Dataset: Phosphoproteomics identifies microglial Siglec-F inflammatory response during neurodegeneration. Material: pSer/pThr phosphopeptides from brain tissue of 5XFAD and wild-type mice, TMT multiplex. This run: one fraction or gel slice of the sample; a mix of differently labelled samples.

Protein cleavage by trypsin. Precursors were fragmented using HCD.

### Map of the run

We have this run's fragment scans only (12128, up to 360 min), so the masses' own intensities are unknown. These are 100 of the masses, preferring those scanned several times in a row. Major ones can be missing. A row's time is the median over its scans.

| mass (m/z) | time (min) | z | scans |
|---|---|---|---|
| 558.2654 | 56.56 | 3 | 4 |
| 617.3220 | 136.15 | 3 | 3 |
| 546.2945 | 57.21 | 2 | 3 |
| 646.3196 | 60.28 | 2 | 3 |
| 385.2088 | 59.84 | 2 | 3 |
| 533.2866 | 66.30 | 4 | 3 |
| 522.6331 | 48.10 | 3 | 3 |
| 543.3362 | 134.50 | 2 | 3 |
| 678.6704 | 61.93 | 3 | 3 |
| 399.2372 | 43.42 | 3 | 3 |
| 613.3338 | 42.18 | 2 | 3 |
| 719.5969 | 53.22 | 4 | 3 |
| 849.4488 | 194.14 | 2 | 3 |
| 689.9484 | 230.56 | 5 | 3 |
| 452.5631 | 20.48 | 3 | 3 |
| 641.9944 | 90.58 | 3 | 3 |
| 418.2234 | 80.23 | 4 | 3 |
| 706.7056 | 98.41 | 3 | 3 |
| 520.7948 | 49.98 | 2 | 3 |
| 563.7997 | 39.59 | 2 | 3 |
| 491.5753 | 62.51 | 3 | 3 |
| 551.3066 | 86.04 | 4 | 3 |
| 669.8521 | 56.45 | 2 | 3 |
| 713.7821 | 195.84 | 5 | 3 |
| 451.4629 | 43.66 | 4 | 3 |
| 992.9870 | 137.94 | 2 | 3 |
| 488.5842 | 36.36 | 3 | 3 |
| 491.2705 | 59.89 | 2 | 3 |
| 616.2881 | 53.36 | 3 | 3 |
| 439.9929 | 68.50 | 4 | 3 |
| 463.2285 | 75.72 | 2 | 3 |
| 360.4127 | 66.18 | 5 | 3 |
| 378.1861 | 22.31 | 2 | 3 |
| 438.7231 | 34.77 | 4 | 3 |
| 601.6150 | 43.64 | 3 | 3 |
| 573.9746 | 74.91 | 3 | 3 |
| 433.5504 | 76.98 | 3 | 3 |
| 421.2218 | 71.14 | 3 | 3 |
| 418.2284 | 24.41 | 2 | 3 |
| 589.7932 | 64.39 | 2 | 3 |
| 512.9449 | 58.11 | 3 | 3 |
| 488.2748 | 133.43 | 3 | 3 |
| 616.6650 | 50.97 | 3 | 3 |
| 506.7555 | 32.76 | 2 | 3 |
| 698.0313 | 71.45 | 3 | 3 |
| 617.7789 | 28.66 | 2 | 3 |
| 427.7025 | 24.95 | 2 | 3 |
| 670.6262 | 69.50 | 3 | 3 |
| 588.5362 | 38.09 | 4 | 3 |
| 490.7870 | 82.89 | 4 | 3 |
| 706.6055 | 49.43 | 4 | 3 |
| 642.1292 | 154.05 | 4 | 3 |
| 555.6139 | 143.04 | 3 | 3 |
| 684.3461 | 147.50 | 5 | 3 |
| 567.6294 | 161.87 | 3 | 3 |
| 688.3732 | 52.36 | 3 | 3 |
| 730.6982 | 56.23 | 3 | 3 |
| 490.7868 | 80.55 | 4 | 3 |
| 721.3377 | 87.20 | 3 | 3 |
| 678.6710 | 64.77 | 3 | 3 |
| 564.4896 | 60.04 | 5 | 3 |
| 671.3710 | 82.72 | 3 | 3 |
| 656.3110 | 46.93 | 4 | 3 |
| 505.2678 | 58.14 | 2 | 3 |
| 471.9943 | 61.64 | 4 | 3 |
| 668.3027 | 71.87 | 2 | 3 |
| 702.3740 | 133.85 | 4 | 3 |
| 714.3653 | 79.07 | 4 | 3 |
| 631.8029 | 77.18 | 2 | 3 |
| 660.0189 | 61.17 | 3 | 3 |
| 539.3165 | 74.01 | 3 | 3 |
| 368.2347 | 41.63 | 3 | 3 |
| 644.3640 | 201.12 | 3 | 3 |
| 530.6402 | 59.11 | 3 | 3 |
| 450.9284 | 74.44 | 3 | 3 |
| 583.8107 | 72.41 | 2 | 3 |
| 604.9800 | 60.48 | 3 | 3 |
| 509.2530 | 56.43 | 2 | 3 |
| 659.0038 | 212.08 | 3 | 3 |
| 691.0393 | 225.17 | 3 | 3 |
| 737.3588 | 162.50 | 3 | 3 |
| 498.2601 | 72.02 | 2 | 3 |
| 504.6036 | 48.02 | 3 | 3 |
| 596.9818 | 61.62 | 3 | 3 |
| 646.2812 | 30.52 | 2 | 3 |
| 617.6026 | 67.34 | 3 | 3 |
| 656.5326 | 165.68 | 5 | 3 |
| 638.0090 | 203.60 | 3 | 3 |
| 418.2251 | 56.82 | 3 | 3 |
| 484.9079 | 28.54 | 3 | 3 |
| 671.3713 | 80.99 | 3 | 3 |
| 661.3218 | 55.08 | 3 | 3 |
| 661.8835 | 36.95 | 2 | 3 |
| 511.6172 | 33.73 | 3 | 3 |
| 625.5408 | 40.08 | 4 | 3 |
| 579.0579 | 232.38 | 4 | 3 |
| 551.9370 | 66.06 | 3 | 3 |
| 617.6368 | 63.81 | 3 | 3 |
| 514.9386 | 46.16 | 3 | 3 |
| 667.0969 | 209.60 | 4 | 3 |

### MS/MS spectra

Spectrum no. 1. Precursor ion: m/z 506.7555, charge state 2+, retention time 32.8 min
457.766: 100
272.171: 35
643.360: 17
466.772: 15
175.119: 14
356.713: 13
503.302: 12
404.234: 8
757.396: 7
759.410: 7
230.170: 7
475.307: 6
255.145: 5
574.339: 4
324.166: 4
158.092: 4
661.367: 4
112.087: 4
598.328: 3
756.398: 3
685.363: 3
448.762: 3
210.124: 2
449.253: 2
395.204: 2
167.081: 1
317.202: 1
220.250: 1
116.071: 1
Explained peaks: y1 +R (175.119), y2 +P (272.171), b1 +[TMT6plex]-S (317.202), b2 +S (404.234), b3 +V (503.302), b4 +A (574.339), y1-17 (158.092), y2-17 (255.145), y6-98 (598.328), b5-98 (643.360), a3 (475.307), precursor-98^2+ (457.766), immonium R-17 (112.087), tag ion (230.170)
Candidates:
#1 [TMT6plex]-SSVAS[Phospho]PR (prob. 0.99)

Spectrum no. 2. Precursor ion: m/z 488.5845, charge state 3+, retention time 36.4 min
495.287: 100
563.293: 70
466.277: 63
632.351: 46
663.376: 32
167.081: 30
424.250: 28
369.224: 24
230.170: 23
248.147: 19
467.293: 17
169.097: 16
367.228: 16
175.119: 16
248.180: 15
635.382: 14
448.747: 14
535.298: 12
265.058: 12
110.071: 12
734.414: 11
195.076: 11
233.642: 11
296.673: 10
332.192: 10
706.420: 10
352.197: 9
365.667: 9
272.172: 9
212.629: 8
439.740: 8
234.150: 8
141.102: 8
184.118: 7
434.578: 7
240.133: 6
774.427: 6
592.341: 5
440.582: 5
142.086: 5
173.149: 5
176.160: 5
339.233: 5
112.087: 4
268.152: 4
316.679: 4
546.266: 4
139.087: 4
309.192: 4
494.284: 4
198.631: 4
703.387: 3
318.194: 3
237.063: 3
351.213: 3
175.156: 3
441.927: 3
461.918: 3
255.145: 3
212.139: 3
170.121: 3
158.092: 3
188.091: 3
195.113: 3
Explained peaks: y1 +R (175.119), y2 +P (272.172), y3 +P (369.224), y4 +P (466.277), y4^2+ (233.642), y6^2+ +PS[Phospho] (365.667), b1 +[TMT6plex]-H (367.228), b1^2+ (184.118), b2 +G (424.250), b2^2+ (212.629), b3 +A (495.287), b3^2+ (248.147), b4 +P (592.341), b4^2+ (296.673), b5 +A (663.376), b5^2+ (332.192), b6 +A (734.414), y1-17 (158.092), y2-17 (255.145), y3-18 (351.213), y3-17 (352.197), y5-98 (535.298), y5-98^2+ (268.152), y6-98 (632.351), y6-98^2+ (316.679), y7-98 (703.387), y8-98 (774.427), a1 (339.233), a3 (467.293), a5 (635.382), a6 (706.420), int(AP-28) (141.102), int(AP) (169.097), int(PP) (195.113), int(PS[Phospho]-28) (237.063), int(APA) (240.133), int(PS[Phospho]) (265.058), immonium H (110.071), immonium R-17 (112.087), tag ion (230.170)
Candidates:
#1 [TMT6plex]-HGAPAAPS[Phospho]PPPR (prob. 0.99)

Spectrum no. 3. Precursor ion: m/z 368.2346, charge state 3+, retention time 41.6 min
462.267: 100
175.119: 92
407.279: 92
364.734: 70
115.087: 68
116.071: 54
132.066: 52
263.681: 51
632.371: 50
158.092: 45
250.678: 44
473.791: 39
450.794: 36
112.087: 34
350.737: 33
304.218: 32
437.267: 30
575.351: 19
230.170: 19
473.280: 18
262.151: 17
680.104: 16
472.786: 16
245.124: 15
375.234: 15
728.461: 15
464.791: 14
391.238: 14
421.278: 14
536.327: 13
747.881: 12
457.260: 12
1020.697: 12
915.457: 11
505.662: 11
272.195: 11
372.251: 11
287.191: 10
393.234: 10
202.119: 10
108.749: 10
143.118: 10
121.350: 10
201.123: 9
Explained peaks: y1 +R (175.119), y2 +S (262.151), y3 +L (375.234), b1 +[TMT6plex]-G (287.191), b5 (728.461), b5^2+ (364.734), b6^2+ +L (421.278), b7^2+ +S (464.791), y1-17 (158.092), y2-17 (245.124), immonium R-17 (112.087), tag ion (230.170)
Candidates:
#1 [TMT6plex]-GIATRLSR (prob. 0.60)
#2 [TMT6plex]-TQRLLSR (prob. 0.35)
The fragments do not clearly separate these candidates.

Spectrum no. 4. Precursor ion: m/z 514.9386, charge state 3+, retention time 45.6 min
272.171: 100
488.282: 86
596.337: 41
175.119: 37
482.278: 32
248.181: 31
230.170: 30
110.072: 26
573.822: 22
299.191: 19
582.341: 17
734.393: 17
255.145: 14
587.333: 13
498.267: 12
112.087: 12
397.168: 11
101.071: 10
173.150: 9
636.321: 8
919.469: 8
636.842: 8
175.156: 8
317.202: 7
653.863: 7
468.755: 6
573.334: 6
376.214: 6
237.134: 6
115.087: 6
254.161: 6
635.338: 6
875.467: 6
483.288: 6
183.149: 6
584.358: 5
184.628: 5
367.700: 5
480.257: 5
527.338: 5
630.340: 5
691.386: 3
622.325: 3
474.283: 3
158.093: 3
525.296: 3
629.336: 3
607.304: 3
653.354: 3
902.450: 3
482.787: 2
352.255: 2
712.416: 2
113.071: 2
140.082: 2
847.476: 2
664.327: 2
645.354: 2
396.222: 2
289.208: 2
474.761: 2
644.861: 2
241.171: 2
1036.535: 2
Explained peaks: y1 +R (175.119), y2 +P (272.171), y4 +PE (498.267), y6^2+ +PR (376.214), y8^2+ +GQ (468.755), y9^2+ +L (525.296), y10^2+ +P (573.822), b1 +[TMT6plex]-S[Phospho] (397.168), b3 +PL (607.304), b4 +G (664.327), b9^2+ (636.321), y1-17 (158.093), y2-18 (254.161), y2-17 (255.145), y4-18 (480.257), y6-17 (734.393), y6-17^2+ (367.700), y8-17 (919.469), b7-98^2+ (474.283), b9-98^2+ (587.333), precursor-98^3+ (482.278), int(PLGQ) (396.222), immonium Q (101.071), immonium R-17 (112.087), tag ion (230.170)
Candidates:
#1 [TMT6plex]-S[Phospho]PLGQPRPEPR (prob. 0.99)

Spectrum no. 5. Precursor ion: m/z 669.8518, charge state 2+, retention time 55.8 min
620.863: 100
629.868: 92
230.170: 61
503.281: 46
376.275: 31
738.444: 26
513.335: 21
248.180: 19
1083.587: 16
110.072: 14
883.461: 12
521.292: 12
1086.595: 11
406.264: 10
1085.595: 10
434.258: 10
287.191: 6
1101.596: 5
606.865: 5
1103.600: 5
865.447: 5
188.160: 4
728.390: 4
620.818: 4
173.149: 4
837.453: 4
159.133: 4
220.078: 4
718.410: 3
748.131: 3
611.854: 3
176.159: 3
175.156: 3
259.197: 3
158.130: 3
Explained peaks: y1 +K[TMT6plex] (376.275), y2 +H (513.335), y4 +PQ (738.444), b1 +[TMT6plex]-G (287.191), b2 +F (434.258), b3-98 (503.281), b5-98 (728.390), b6-98 (865.447), a1 (259.197), a2 (406.264), precursor-98^2+ (620.863), immonium H (110.072), tag ion (230.170)
Candidates:
#1 [TMT6plex]-GFS[Phospho]PQHK[TMT6plex] (prob. 0.99)

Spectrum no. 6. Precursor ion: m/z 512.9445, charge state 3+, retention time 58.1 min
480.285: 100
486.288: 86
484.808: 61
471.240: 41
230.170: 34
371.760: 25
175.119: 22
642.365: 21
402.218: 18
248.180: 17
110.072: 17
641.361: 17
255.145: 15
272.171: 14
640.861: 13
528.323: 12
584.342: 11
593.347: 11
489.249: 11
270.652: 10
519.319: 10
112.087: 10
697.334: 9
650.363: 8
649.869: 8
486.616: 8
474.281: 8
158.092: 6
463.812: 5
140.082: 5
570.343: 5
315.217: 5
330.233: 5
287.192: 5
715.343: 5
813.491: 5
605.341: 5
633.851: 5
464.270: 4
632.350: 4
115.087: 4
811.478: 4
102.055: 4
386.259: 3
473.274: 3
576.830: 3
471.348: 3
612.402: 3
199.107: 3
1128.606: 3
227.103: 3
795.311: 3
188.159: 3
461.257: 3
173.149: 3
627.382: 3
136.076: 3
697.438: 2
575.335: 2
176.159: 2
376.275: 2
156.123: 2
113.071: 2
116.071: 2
Explained peaks: y1 +R (175.119), y2 +P (272.171), y3^2+ +K[TMT6plex] (315.217), y4^2+ +L (371.760), y6^2+ +PE (484.808), b1 +[TMT6plex]-G (287.192), b2 +D (402.218), b5 +S[Phospho]PE (795.311), y1-17 (158.092), y2-17 (255.145), y3-17 (612.402), y7-98^2+ (519.319), y8-98^2+ (576.830), b3-98 (471.240), b5-98 (697.334), b7-98^2+ (584.342), precursor-98^3+ (480.285), int(PE-28) (199.107), int(PE) (227.103), int(LK[TMT6plex]) (471.348), immonium E (102.055), immonium R-17 (112.087), tag ion (230.170)
Candidates:
#1 [TMT6plex]-GDS[Phospho]PELK[TMT6plex]PR (prob. 0.99)

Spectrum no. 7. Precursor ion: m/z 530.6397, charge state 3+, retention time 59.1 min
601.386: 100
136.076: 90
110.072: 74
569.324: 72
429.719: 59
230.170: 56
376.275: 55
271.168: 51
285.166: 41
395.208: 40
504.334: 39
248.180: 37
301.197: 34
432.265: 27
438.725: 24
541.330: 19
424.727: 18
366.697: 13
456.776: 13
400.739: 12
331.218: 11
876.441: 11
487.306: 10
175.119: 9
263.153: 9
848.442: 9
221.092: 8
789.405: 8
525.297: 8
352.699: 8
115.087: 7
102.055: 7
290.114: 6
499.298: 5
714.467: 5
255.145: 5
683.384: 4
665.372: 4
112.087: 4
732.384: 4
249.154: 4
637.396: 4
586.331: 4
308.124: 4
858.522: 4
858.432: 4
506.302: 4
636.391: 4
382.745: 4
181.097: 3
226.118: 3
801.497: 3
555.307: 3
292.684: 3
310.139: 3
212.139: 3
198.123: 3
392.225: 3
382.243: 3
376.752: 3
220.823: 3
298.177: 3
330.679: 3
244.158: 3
Explained peaks: y1 +K[TMT6plex] (376.275), y2 +Q (504.334), y3 +P (601.386), y3^2+ (301.197), y4 +L (714.467), y5 +S (801.497), y6 +G (858.522), b1 +[TMT6plex]-T (331.218), b2 +T (432.265), b3 +H (569.324), b3^2+ (285.166), b4 +Y (732.384), b4^2+ (366.697), b5 +G (789.405), b5^2+ (395.208), b6 +S (876.441), b6^2+ (438.725), y2-17 (487.306), y2-17^2+ (244.158), y3-17^2+ (292.684), b6-18 (858.432), b6-18^2+ (429.719), a3 (541.330), a6 (848.442), int(PQ-28) (198.123), int(YG) (221.092), int(PQ) (226.118), int(YGS-18) (290.114), int(SLP) (298.177), int(YGS) (308.124), immonium H (110.072), immonium Y (136.076), tag ion (230.170)
Candidates:
#1 [TMT6plex]-TTHYGSLPQK[TMT6plex] (prob. 0.99)

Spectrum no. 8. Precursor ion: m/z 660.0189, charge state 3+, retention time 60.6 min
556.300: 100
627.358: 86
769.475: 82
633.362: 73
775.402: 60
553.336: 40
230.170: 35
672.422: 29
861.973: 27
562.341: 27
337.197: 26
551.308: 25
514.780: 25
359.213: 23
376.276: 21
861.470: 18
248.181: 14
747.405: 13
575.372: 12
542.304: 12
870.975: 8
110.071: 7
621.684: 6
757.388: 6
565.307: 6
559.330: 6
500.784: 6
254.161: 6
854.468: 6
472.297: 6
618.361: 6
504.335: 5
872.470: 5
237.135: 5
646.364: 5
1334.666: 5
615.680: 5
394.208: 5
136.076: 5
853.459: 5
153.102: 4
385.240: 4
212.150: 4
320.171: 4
Explained peaks: y1 +K[TMT6plex] (376.276), y2 +Q (504.335), y3 +A (575.372), y4 +P (672.422), y5 +P (769.475), y5^2+ (385.240), b1 +[TMT6plex]-E (359.213), b2 +L (472.297), b3 +S (559.330), b4 +S (646.364), b5 +E (775.402), b6 +P (872.470), b7^2+ +R (514.780), y8-98^2+ (553.336), b5-18 (757.388), b8-98^2+ (556.300), a5 (747.405), precursor-98^3+ (627.358), int(PR) (254.161), int(PPAQ) (394.208), tag ion (230.170)
Candidates:
#1 [TMT6plex]-ELSSEPRT[Phospho]PPAQK[TMT6plex] (prob. 0.99)

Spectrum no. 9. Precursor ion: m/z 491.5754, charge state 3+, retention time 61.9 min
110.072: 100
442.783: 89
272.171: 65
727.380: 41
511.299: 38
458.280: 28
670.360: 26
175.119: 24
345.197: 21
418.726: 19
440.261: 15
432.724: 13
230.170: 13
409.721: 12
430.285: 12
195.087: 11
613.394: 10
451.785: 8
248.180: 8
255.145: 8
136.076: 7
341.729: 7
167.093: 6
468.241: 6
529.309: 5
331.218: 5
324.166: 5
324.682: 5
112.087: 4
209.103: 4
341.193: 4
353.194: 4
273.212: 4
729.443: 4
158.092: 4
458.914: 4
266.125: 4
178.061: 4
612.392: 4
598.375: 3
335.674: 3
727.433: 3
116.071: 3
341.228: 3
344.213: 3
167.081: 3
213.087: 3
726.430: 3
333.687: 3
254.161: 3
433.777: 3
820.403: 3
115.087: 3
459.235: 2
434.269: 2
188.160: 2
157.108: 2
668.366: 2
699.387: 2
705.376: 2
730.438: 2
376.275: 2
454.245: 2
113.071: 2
Explained peaks: y1 +R (175.119), y2 +P (272.171), b1 +[TMT6plex]-D (345.197), b2 +L (458.280), b4 +PD (670.360), b5 +G (727.380), b6^2+ +H (432.724), b7^2+ +A (468.241), y1-18 (157.108), y1-17 (158.092), y2-18 (254.161), y2-17 (255.145), y3-98 (341.193), y4-98 (440.261), y5-98 (511.299), y6-98^2+ (324.682), y7-98 (705.376), y7-98^2+ (353.194), y8-98 (820.403), b7-18^2+ (459.235), a2 (430.285), a5 (699.387), precursor-98^3+ (458.914), int(GH-28) (167.093), int(GH) (195.087), int(HA) (209.103), int(PD) (213.087), int(GHA) (266.125), immonium H (110.072), immonium R-17 (112.087), tag ion (230.170)
Candidates:
#1 [TMT6plex]-DLPDGHAVS[Phospho]PR (prob. 0.99)

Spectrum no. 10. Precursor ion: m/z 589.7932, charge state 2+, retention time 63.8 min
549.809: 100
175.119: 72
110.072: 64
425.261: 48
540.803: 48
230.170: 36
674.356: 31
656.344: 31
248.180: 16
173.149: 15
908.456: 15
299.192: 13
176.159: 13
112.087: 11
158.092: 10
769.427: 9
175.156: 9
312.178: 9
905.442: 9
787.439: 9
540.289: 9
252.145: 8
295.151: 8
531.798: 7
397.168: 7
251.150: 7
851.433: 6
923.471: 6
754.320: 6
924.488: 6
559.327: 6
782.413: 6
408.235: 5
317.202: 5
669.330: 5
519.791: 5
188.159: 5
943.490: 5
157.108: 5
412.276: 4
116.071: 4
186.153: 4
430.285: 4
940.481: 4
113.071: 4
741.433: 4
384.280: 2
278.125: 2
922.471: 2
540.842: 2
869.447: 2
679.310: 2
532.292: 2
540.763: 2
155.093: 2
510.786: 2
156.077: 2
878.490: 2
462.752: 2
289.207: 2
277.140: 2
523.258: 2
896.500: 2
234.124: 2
Explained peaks: y1 +R (175.119), y2 +H (312.178), y3 +L (425.261), y4 +D (540.289), y5 +E (669.330), y6 +I (782.413), b1 +[TMT6plex]-S[Phospho] (397.168), b4 +IED (754.320), y1-18 (157.108), y1-17 (158.092), y2-17 (295.151), y3-17 (408.235), y4-17 (523.258), b2-98 (412.276), b4-98 (656.344), b5-98 (769.427), precursor-98^2+ (540.803), int(LH) (251.150), immonium H (110.072), immonium R-17 (112.087), tag ion (230.170)
Candidates:
#1 [TMT6plex]-S[Phospho]IEDLHR (prob. 0.99)

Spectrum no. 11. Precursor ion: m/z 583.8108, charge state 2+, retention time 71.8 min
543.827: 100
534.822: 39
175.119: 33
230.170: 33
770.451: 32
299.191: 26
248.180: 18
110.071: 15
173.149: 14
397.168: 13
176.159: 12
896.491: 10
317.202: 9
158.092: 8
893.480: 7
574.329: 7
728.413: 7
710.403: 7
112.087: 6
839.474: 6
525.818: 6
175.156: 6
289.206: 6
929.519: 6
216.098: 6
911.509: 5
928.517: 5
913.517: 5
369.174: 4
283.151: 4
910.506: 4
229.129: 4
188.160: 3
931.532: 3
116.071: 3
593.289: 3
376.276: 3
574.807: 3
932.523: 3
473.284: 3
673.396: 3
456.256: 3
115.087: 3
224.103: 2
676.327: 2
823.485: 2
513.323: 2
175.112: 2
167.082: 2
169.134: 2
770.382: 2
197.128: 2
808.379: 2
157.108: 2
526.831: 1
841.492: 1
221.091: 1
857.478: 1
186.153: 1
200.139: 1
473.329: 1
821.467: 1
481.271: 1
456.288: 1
Explained peaks: y1 +R (175.119), y4 +NIA (473.284), y5 +T (574.329), y6 +V (673.396), y7 +P (770.451), b1 +[TMT6plex]-S[Phospho] (397.168), b3 +PV (593.289), b5 +TN (808.379), y1-18 (157.108), y1-17 (158.092), y2-17 (229.129), y4-17 (456.256), b4-18 (676.327), b5-98 (710.403), b6-98 (823.485), a1 (369.174), precursor-98^2+ (534.822), precursor-18^2+ (574.807), immonium R-17 (112.087), tag ion (230.170)
Candidates:
#1 [TMT6plex]-S[Phospho]PVTNIAR (prob. 0.99)

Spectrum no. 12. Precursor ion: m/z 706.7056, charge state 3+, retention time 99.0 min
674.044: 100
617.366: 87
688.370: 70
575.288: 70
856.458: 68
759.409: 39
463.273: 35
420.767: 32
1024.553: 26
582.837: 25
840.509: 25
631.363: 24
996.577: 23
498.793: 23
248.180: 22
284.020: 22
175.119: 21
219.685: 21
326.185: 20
Explained peaks: y1 +R (175.119), y6 (575.288), y7 +L (688.370), y8 +A (759.409), y9 +P (856.458), b8^2+ (463.273), b9 +A (996.577), b9^2+ (498.793), y11-98 (1024.553), b11-98^2+ (582.837), b12-98^2+ (631.363), precursor-98^3+ (674.044)
Candidates:
#1 [TMT6plex]-RPAGGSLGAVS[Phospho]PALSGGQAR (prob. 0.90)

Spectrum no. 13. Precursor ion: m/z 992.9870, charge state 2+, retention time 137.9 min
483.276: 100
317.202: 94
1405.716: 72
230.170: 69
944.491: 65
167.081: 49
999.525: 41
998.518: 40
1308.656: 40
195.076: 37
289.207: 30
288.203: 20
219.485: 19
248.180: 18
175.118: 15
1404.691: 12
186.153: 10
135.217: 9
Explained peaks: y1 +R (175.118), y2 +I (288.203), y10 (998.518), b1 +[TMT6plex]-S (317.202), b3-98 (483.276), a1 (289.207), tag ion (230.170), y10 iso1 (999.525)
Candidates:
#1 [TMT6plex]-SPS[Phospho]PPPDGSPAATPEIR (prob. 0.90)

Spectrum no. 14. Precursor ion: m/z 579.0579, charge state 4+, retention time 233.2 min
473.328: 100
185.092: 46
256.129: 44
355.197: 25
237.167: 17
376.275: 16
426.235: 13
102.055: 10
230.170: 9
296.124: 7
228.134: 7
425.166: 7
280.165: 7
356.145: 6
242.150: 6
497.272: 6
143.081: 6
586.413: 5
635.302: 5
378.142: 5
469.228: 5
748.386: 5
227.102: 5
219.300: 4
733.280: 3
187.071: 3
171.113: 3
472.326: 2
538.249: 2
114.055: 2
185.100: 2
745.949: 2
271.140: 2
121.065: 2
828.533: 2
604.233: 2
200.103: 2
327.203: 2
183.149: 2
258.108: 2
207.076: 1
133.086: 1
Explained peaks: y1 +K[TMT6plex] (376.275), y2 +P (473.328), y2^2+ (237.167), y3 +L (586.413), y5 +EL (828.533), b1 +[Acetyl]-A (114.055), b2 +A (185.092), b3 +A (256.129), b4 +V (355.197), b5 +A (426.235), b6 +A (497.272), a3 (228.134), a4 (327.203), int(AA) (143.081), int(AV) (171.113), int(GE) (187.071), int(AAG) (200.103), int(EP) (227.102), int(AAV) (242.150), int(AGE) (258.108), int(AAAG) (271.140), int(PEE) (356.145), int(PLS[Phospho]) (378.142), int(PEEL) (469.228), int(PLS[Phospho]PE) (604.233), int(PLS[Phospho]PEE) (733.280), immonium E (102.055), tag ion (230.170)
Candidates:
#1 [Acetyl]-AAAVAAAGAGEPLS[Phospho]PEELLPK[TMT6plex] (prob. 0.90)

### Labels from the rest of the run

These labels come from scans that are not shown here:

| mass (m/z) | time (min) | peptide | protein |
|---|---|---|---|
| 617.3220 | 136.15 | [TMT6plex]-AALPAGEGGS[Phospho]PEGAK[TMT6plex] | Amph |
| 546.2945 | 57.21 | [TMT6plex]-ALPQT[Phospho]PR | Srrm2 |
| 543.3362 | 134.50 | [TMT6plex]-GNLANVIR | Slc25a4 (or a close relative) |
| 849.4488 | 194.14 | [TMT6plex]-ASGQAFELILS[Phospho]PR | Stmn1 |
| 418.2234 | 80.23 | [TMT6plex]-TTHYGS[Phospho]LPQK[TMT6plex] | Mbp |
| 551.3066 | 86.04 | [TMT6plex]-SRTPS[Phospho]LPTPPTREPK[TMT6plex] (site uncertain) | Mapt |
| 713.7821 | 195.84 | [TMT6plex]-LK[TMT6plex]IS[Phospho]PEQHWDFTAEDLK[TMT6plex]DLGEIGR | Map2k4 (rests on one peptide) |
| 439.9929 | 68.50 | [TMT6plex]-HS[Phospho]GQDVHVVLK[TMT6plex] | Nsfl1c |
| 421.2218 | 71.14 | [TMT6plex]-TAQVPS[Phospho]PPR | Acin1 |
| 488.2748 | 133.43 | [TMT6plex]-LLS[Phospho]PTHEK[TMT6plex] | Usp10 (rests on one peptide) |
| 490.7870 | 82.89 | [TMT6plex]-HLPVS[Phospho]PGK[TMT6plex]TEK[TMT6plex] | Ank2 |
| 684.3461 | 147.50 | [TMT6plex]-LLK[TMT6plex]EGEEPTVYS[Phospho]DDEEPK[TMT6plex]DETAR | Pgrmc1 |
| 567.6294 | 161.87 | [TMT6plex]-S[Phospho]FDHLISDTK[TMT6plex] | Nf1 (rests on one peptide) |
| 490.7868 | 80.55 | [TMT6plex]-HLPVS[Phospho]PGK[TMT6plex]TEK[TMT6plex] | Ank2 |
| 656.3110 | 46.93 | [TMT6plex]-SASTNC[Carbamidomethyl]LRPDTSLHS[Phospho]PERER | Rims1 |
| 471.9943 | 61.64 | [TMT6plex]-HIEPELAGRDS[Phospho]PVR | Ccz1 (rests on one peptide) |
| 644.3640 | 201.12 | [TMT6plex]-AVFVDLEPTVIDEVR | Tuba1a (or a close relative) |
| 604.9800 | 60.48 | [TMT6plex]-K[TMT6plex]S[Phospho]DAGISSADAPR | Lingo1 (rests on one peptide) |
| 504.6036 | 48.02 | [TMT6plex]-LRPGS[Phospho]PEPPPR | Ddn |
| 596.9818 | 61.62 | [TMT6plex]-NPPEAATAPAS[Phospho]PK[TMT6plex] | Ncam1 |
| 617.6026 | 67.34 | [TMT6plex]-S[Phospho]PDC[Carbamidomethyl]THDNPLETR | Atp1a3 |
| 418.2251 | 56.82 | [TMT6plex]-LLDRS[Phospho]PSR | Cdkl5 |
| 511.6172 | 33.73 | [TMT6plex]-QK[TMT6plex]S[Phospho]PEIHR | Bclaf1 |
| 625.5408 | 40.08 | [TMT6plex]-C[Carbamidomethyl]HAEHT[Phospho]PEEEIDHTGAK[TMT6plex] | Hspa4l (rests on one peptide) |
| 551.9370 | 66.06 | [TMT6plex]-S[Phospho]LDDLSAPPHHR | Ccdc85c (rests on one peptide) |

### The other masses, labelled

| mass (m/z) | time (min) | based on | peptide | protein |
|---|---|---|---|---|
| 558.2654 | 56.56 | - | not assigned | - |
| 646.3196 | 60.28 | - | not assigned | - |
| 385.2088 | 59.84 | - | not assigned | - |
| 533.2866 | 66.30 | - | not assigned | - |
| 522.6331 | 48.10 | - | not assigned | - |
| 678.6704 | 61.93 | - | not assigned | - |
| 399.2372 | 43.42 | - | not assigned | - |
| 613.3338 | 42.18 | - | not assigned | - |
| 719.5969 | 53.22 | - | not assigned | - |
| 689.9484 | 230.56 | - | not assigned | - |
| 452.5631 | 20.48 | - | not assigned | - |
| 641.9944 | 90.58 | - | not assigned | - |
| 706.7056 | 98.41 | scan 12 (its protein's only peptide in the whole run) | [TMT6plex]-RPAGGSLGAVS[Phospho]PALSGGQAR | Rab12 (rests on one peptide) |
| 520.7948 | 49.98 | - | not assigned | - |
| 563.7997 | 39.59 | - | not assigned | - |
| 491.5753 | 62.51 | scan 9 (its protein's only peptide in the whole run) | [TMT6plex]-DLPDGHAVS[Phospho]PR | Camsap3 (rests on one peptide) |
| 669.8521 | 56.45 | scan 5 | [TMT6plex]-GFS[Phospho]PQHK[TMT6plex] | Ppp3ca |
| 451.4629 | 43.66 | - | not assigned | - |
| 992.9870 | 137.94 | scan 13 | [TMT6plex]-SPS[Phospho]PPPDGSPAATPEIR | Bin1 |
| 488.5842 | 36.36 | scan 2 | [TMT6plex]-HGAPAAPS[Phospho]PPPR | Tbc1d10b |
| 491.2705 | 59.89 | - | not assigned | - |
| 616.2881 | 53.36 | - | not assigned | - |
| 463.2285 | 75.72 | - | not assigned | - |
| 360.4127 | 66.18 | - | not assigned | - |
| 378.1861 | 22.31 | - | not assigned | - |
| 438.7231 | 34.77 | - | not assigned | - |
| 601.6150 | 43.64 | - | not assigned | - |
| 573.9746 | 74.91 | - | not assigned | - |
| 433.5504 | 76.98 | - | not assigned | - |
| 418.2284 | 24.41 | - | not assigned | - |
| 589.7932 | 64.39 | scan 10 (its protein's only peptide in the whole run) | [TMT6plex]-S[Phospho]IEDLHR | Fmnl2 (rests on one peptide) |
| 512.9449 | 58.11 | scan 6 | [TMT6plex]-GDS[Phospho]PELK[TMT6plex]PR | Dab2ip |
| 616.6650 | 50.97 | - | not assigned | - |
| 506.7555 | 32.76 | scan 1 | [TMT6plex]-SSVAS[Phospho]PR | Map2 |
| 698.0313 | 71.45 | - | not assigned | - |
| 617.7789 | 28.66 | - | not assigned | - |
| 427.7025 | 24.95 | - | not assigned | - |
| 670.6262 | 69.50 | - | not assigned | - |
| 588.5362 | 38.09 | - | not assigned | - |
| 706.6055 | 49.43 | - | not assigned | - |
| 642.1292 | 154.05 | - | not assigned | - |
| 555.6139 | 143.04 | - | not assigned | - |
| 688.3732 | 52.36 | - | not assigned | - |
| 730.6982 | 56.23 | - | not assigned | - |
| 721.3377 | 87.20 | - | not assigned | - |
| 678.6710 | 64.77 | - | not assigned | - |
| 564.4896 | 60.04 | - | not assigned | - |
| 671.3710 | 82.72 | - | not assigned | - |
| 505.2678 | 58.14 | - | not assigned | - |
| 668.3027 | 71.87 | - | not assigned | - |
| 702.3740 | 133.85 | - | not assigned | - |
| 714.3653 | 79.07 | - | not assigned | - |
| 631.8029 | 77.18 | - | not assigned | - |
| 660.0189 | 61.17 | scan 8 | [TMT6plex]-ELSSEPRT[Phospho]PPAQK[TMT6plex] | Map1a |
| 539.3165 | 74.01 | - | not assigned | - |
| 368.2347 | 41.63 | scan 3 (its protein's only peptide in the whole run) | [TMT6plex]-GIATRLSR (uncertain) | Cnksr1, if the peptide is right (rests on one peptide) |
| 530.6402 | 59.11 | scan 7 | [TMT6plex]-TTHYGSLPQK[TMT6plex] | Mbp |
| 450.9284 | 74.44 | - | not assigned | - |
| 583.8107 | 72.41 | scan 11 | [TMT6plex]-S[Phospho]PVTNIAR | Ap2m1 |
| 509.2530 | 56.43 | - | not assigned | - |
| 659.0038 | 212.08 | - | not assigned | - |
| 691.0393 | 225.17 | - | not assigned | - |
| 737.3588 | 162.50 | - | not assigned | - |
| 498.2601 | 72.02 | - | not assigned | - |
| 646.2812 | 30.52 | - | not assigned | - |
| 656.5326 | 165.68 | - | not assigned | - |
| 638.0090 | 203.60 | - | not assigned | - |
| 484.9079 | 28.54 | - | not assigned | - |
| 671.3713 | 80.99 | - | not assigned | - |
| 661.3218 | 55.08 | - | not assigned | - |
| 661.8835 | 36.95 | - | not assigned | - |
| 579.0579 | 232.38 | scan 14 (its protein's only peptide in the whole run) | [Acetyl]-AAAVAAAGAGEPLS[Phospho]PEELLPK[TMT6plex] | Tomm22 (rests on one peptide) |
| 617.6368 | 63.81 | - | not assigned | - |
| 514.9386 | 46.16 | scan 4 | [TMT6plex]-S[Phospho]PLGQPRPEPR | Ddn |
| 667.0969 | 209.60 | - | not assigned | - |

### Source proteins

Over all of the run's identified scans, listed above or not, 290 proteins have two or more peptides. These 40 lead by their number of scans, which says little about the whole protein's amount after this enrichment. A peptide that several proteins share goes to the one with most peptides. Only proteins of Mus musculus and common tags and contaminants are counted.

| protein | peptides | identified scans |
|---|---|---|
| Protein kinase C gamma type (Prkcg, P63318) | 3 | 187 |
| Syntaxin-1B (Stx1b, P61264) | 4 | 152 |
| Syntaxin-1A (Stx1a, O35526) | 4 | 120 |
| Stathmin (Stmn1, P54227) | 9 | 112 |
| Microtubule-associated protein 2 (Map2, P20357) | 22 | 110 |
| Protein shisa-7 (Shisa7, Q8C3Q5) | 2 | 100 |
| Microtubule-associated protein 1A (Map1a, Q9QYR6) | 28 | 94 |
| Gamma-aminobutyric acid type B receptor subunit 1 (Gabbr1, Q9WV18) | 2 | 93 |
| Serine/arginine repetitive matrix protein 2 (Srrm2, Q8BTI8) | 20 | 84 |
| Synapsin-1 (Syn1, O88935) | 8 | 84 |
| Dematin (Dmtn, Q9WV69) | 5 | 82 |
| Microtubule-associated protein 1B (Map1b, P14873) | 31 | 77 |
| Traf2 and NCK-interacting protein kinase (Tnik, P83510) | 4 | 73 |
| NSFL1 cofactor p47 (Nsfl1c, Q9CZ44) | 5 | 72 |
| Microtubule-associated protein tau (Mapt, P10637) | 13 | 64 |
| Ankyrin-2 (Ank2, Q8C8R3) | 21 | 63 |
| Band 4.1-like protein 1 (Epb41l1, Q9Z2H5) | 11 | 57 |
| Neuronal membrane glycoprotein M6-a (Gpm6a, P35802) | 3 | 57 |
| Voltage-dependent P/Q-type calcium channel subunit alpha-1A (Cacna1a, P97445) | 7 | 50 |
| SH3-containing GRB2-like protein 3-interacting protein 1 (Sgip1, Q8VD37) | 15 | 47 |
| Myelin basic protein (Mbp, P04370) | 8 | 47 |
| Alpha-adducin (Add1, Q9QYC0) | 9 | 46 |
| SRC kinase signaling inhibitor 1 (Srcin1, Q9QWI6) | 7 | 46 |
| Serine/arginine repetitive matrix protein 1 (Srrm1, Q52KI8) | 15 | 44 |
| Disks large homolog 2 (Dlg2, Q91XM9) | 8 | 41 |
| G protein-regulated inducer of neurite outgrowth 1 (Gprin1, Q3UNH4) | 8 | 40 |
| Actin-related protein 2/3 complex subunit 5-like protein (Arpc5l, Q9D898) | 2 | 40 |
| Ermin (Ermn, Q5EBJ4) | 2 | 39 |
| Calcium-regulated heat stable protein 1 (Carhsp1, Q9CR86) | 4 | 38 |
| Drebrin (Dbn1, Q9QXS6) | 2 | 37 |
| Voltage-dependent R-type calcium channel subunit alpha-1E (Cacna1e, Q61290) | 3 | 36 |
| Regulating synaptic membrane exocytosis protein 1 (Rims1, Q99NE5) | 6 | 34 |
| Calnexin (Canx, P35564) | 2 | 33 |
| Chromosome alignment-maintaining phosphoprotein 1 (Champ1, Q8K327) | 2 | 32 |
| 2',3'-cyclic-nucleotide 3'-phosphodiesterase (Cnp, P16330) | 3 | 31 |
| Dihydropyrimidinase-related protein 2 (Dpysl2, O08553) | 4 | 30 |
| Isoform 2 of Sorbin and SH3 domain-containing protein 2 (Sorbs2, Q3UTJ2-2) (or a close relative) | 4 | 30 |
| Band 4.1-like protein 3 (Epb41l3, Q9WV92) | 8 | 29 |
| Liprin-alpha-3 (Ppfia3, P60469) | 3 | 29 |
| Catenin delta-2 (Ctnnd2, O35927) | 7 | 26 |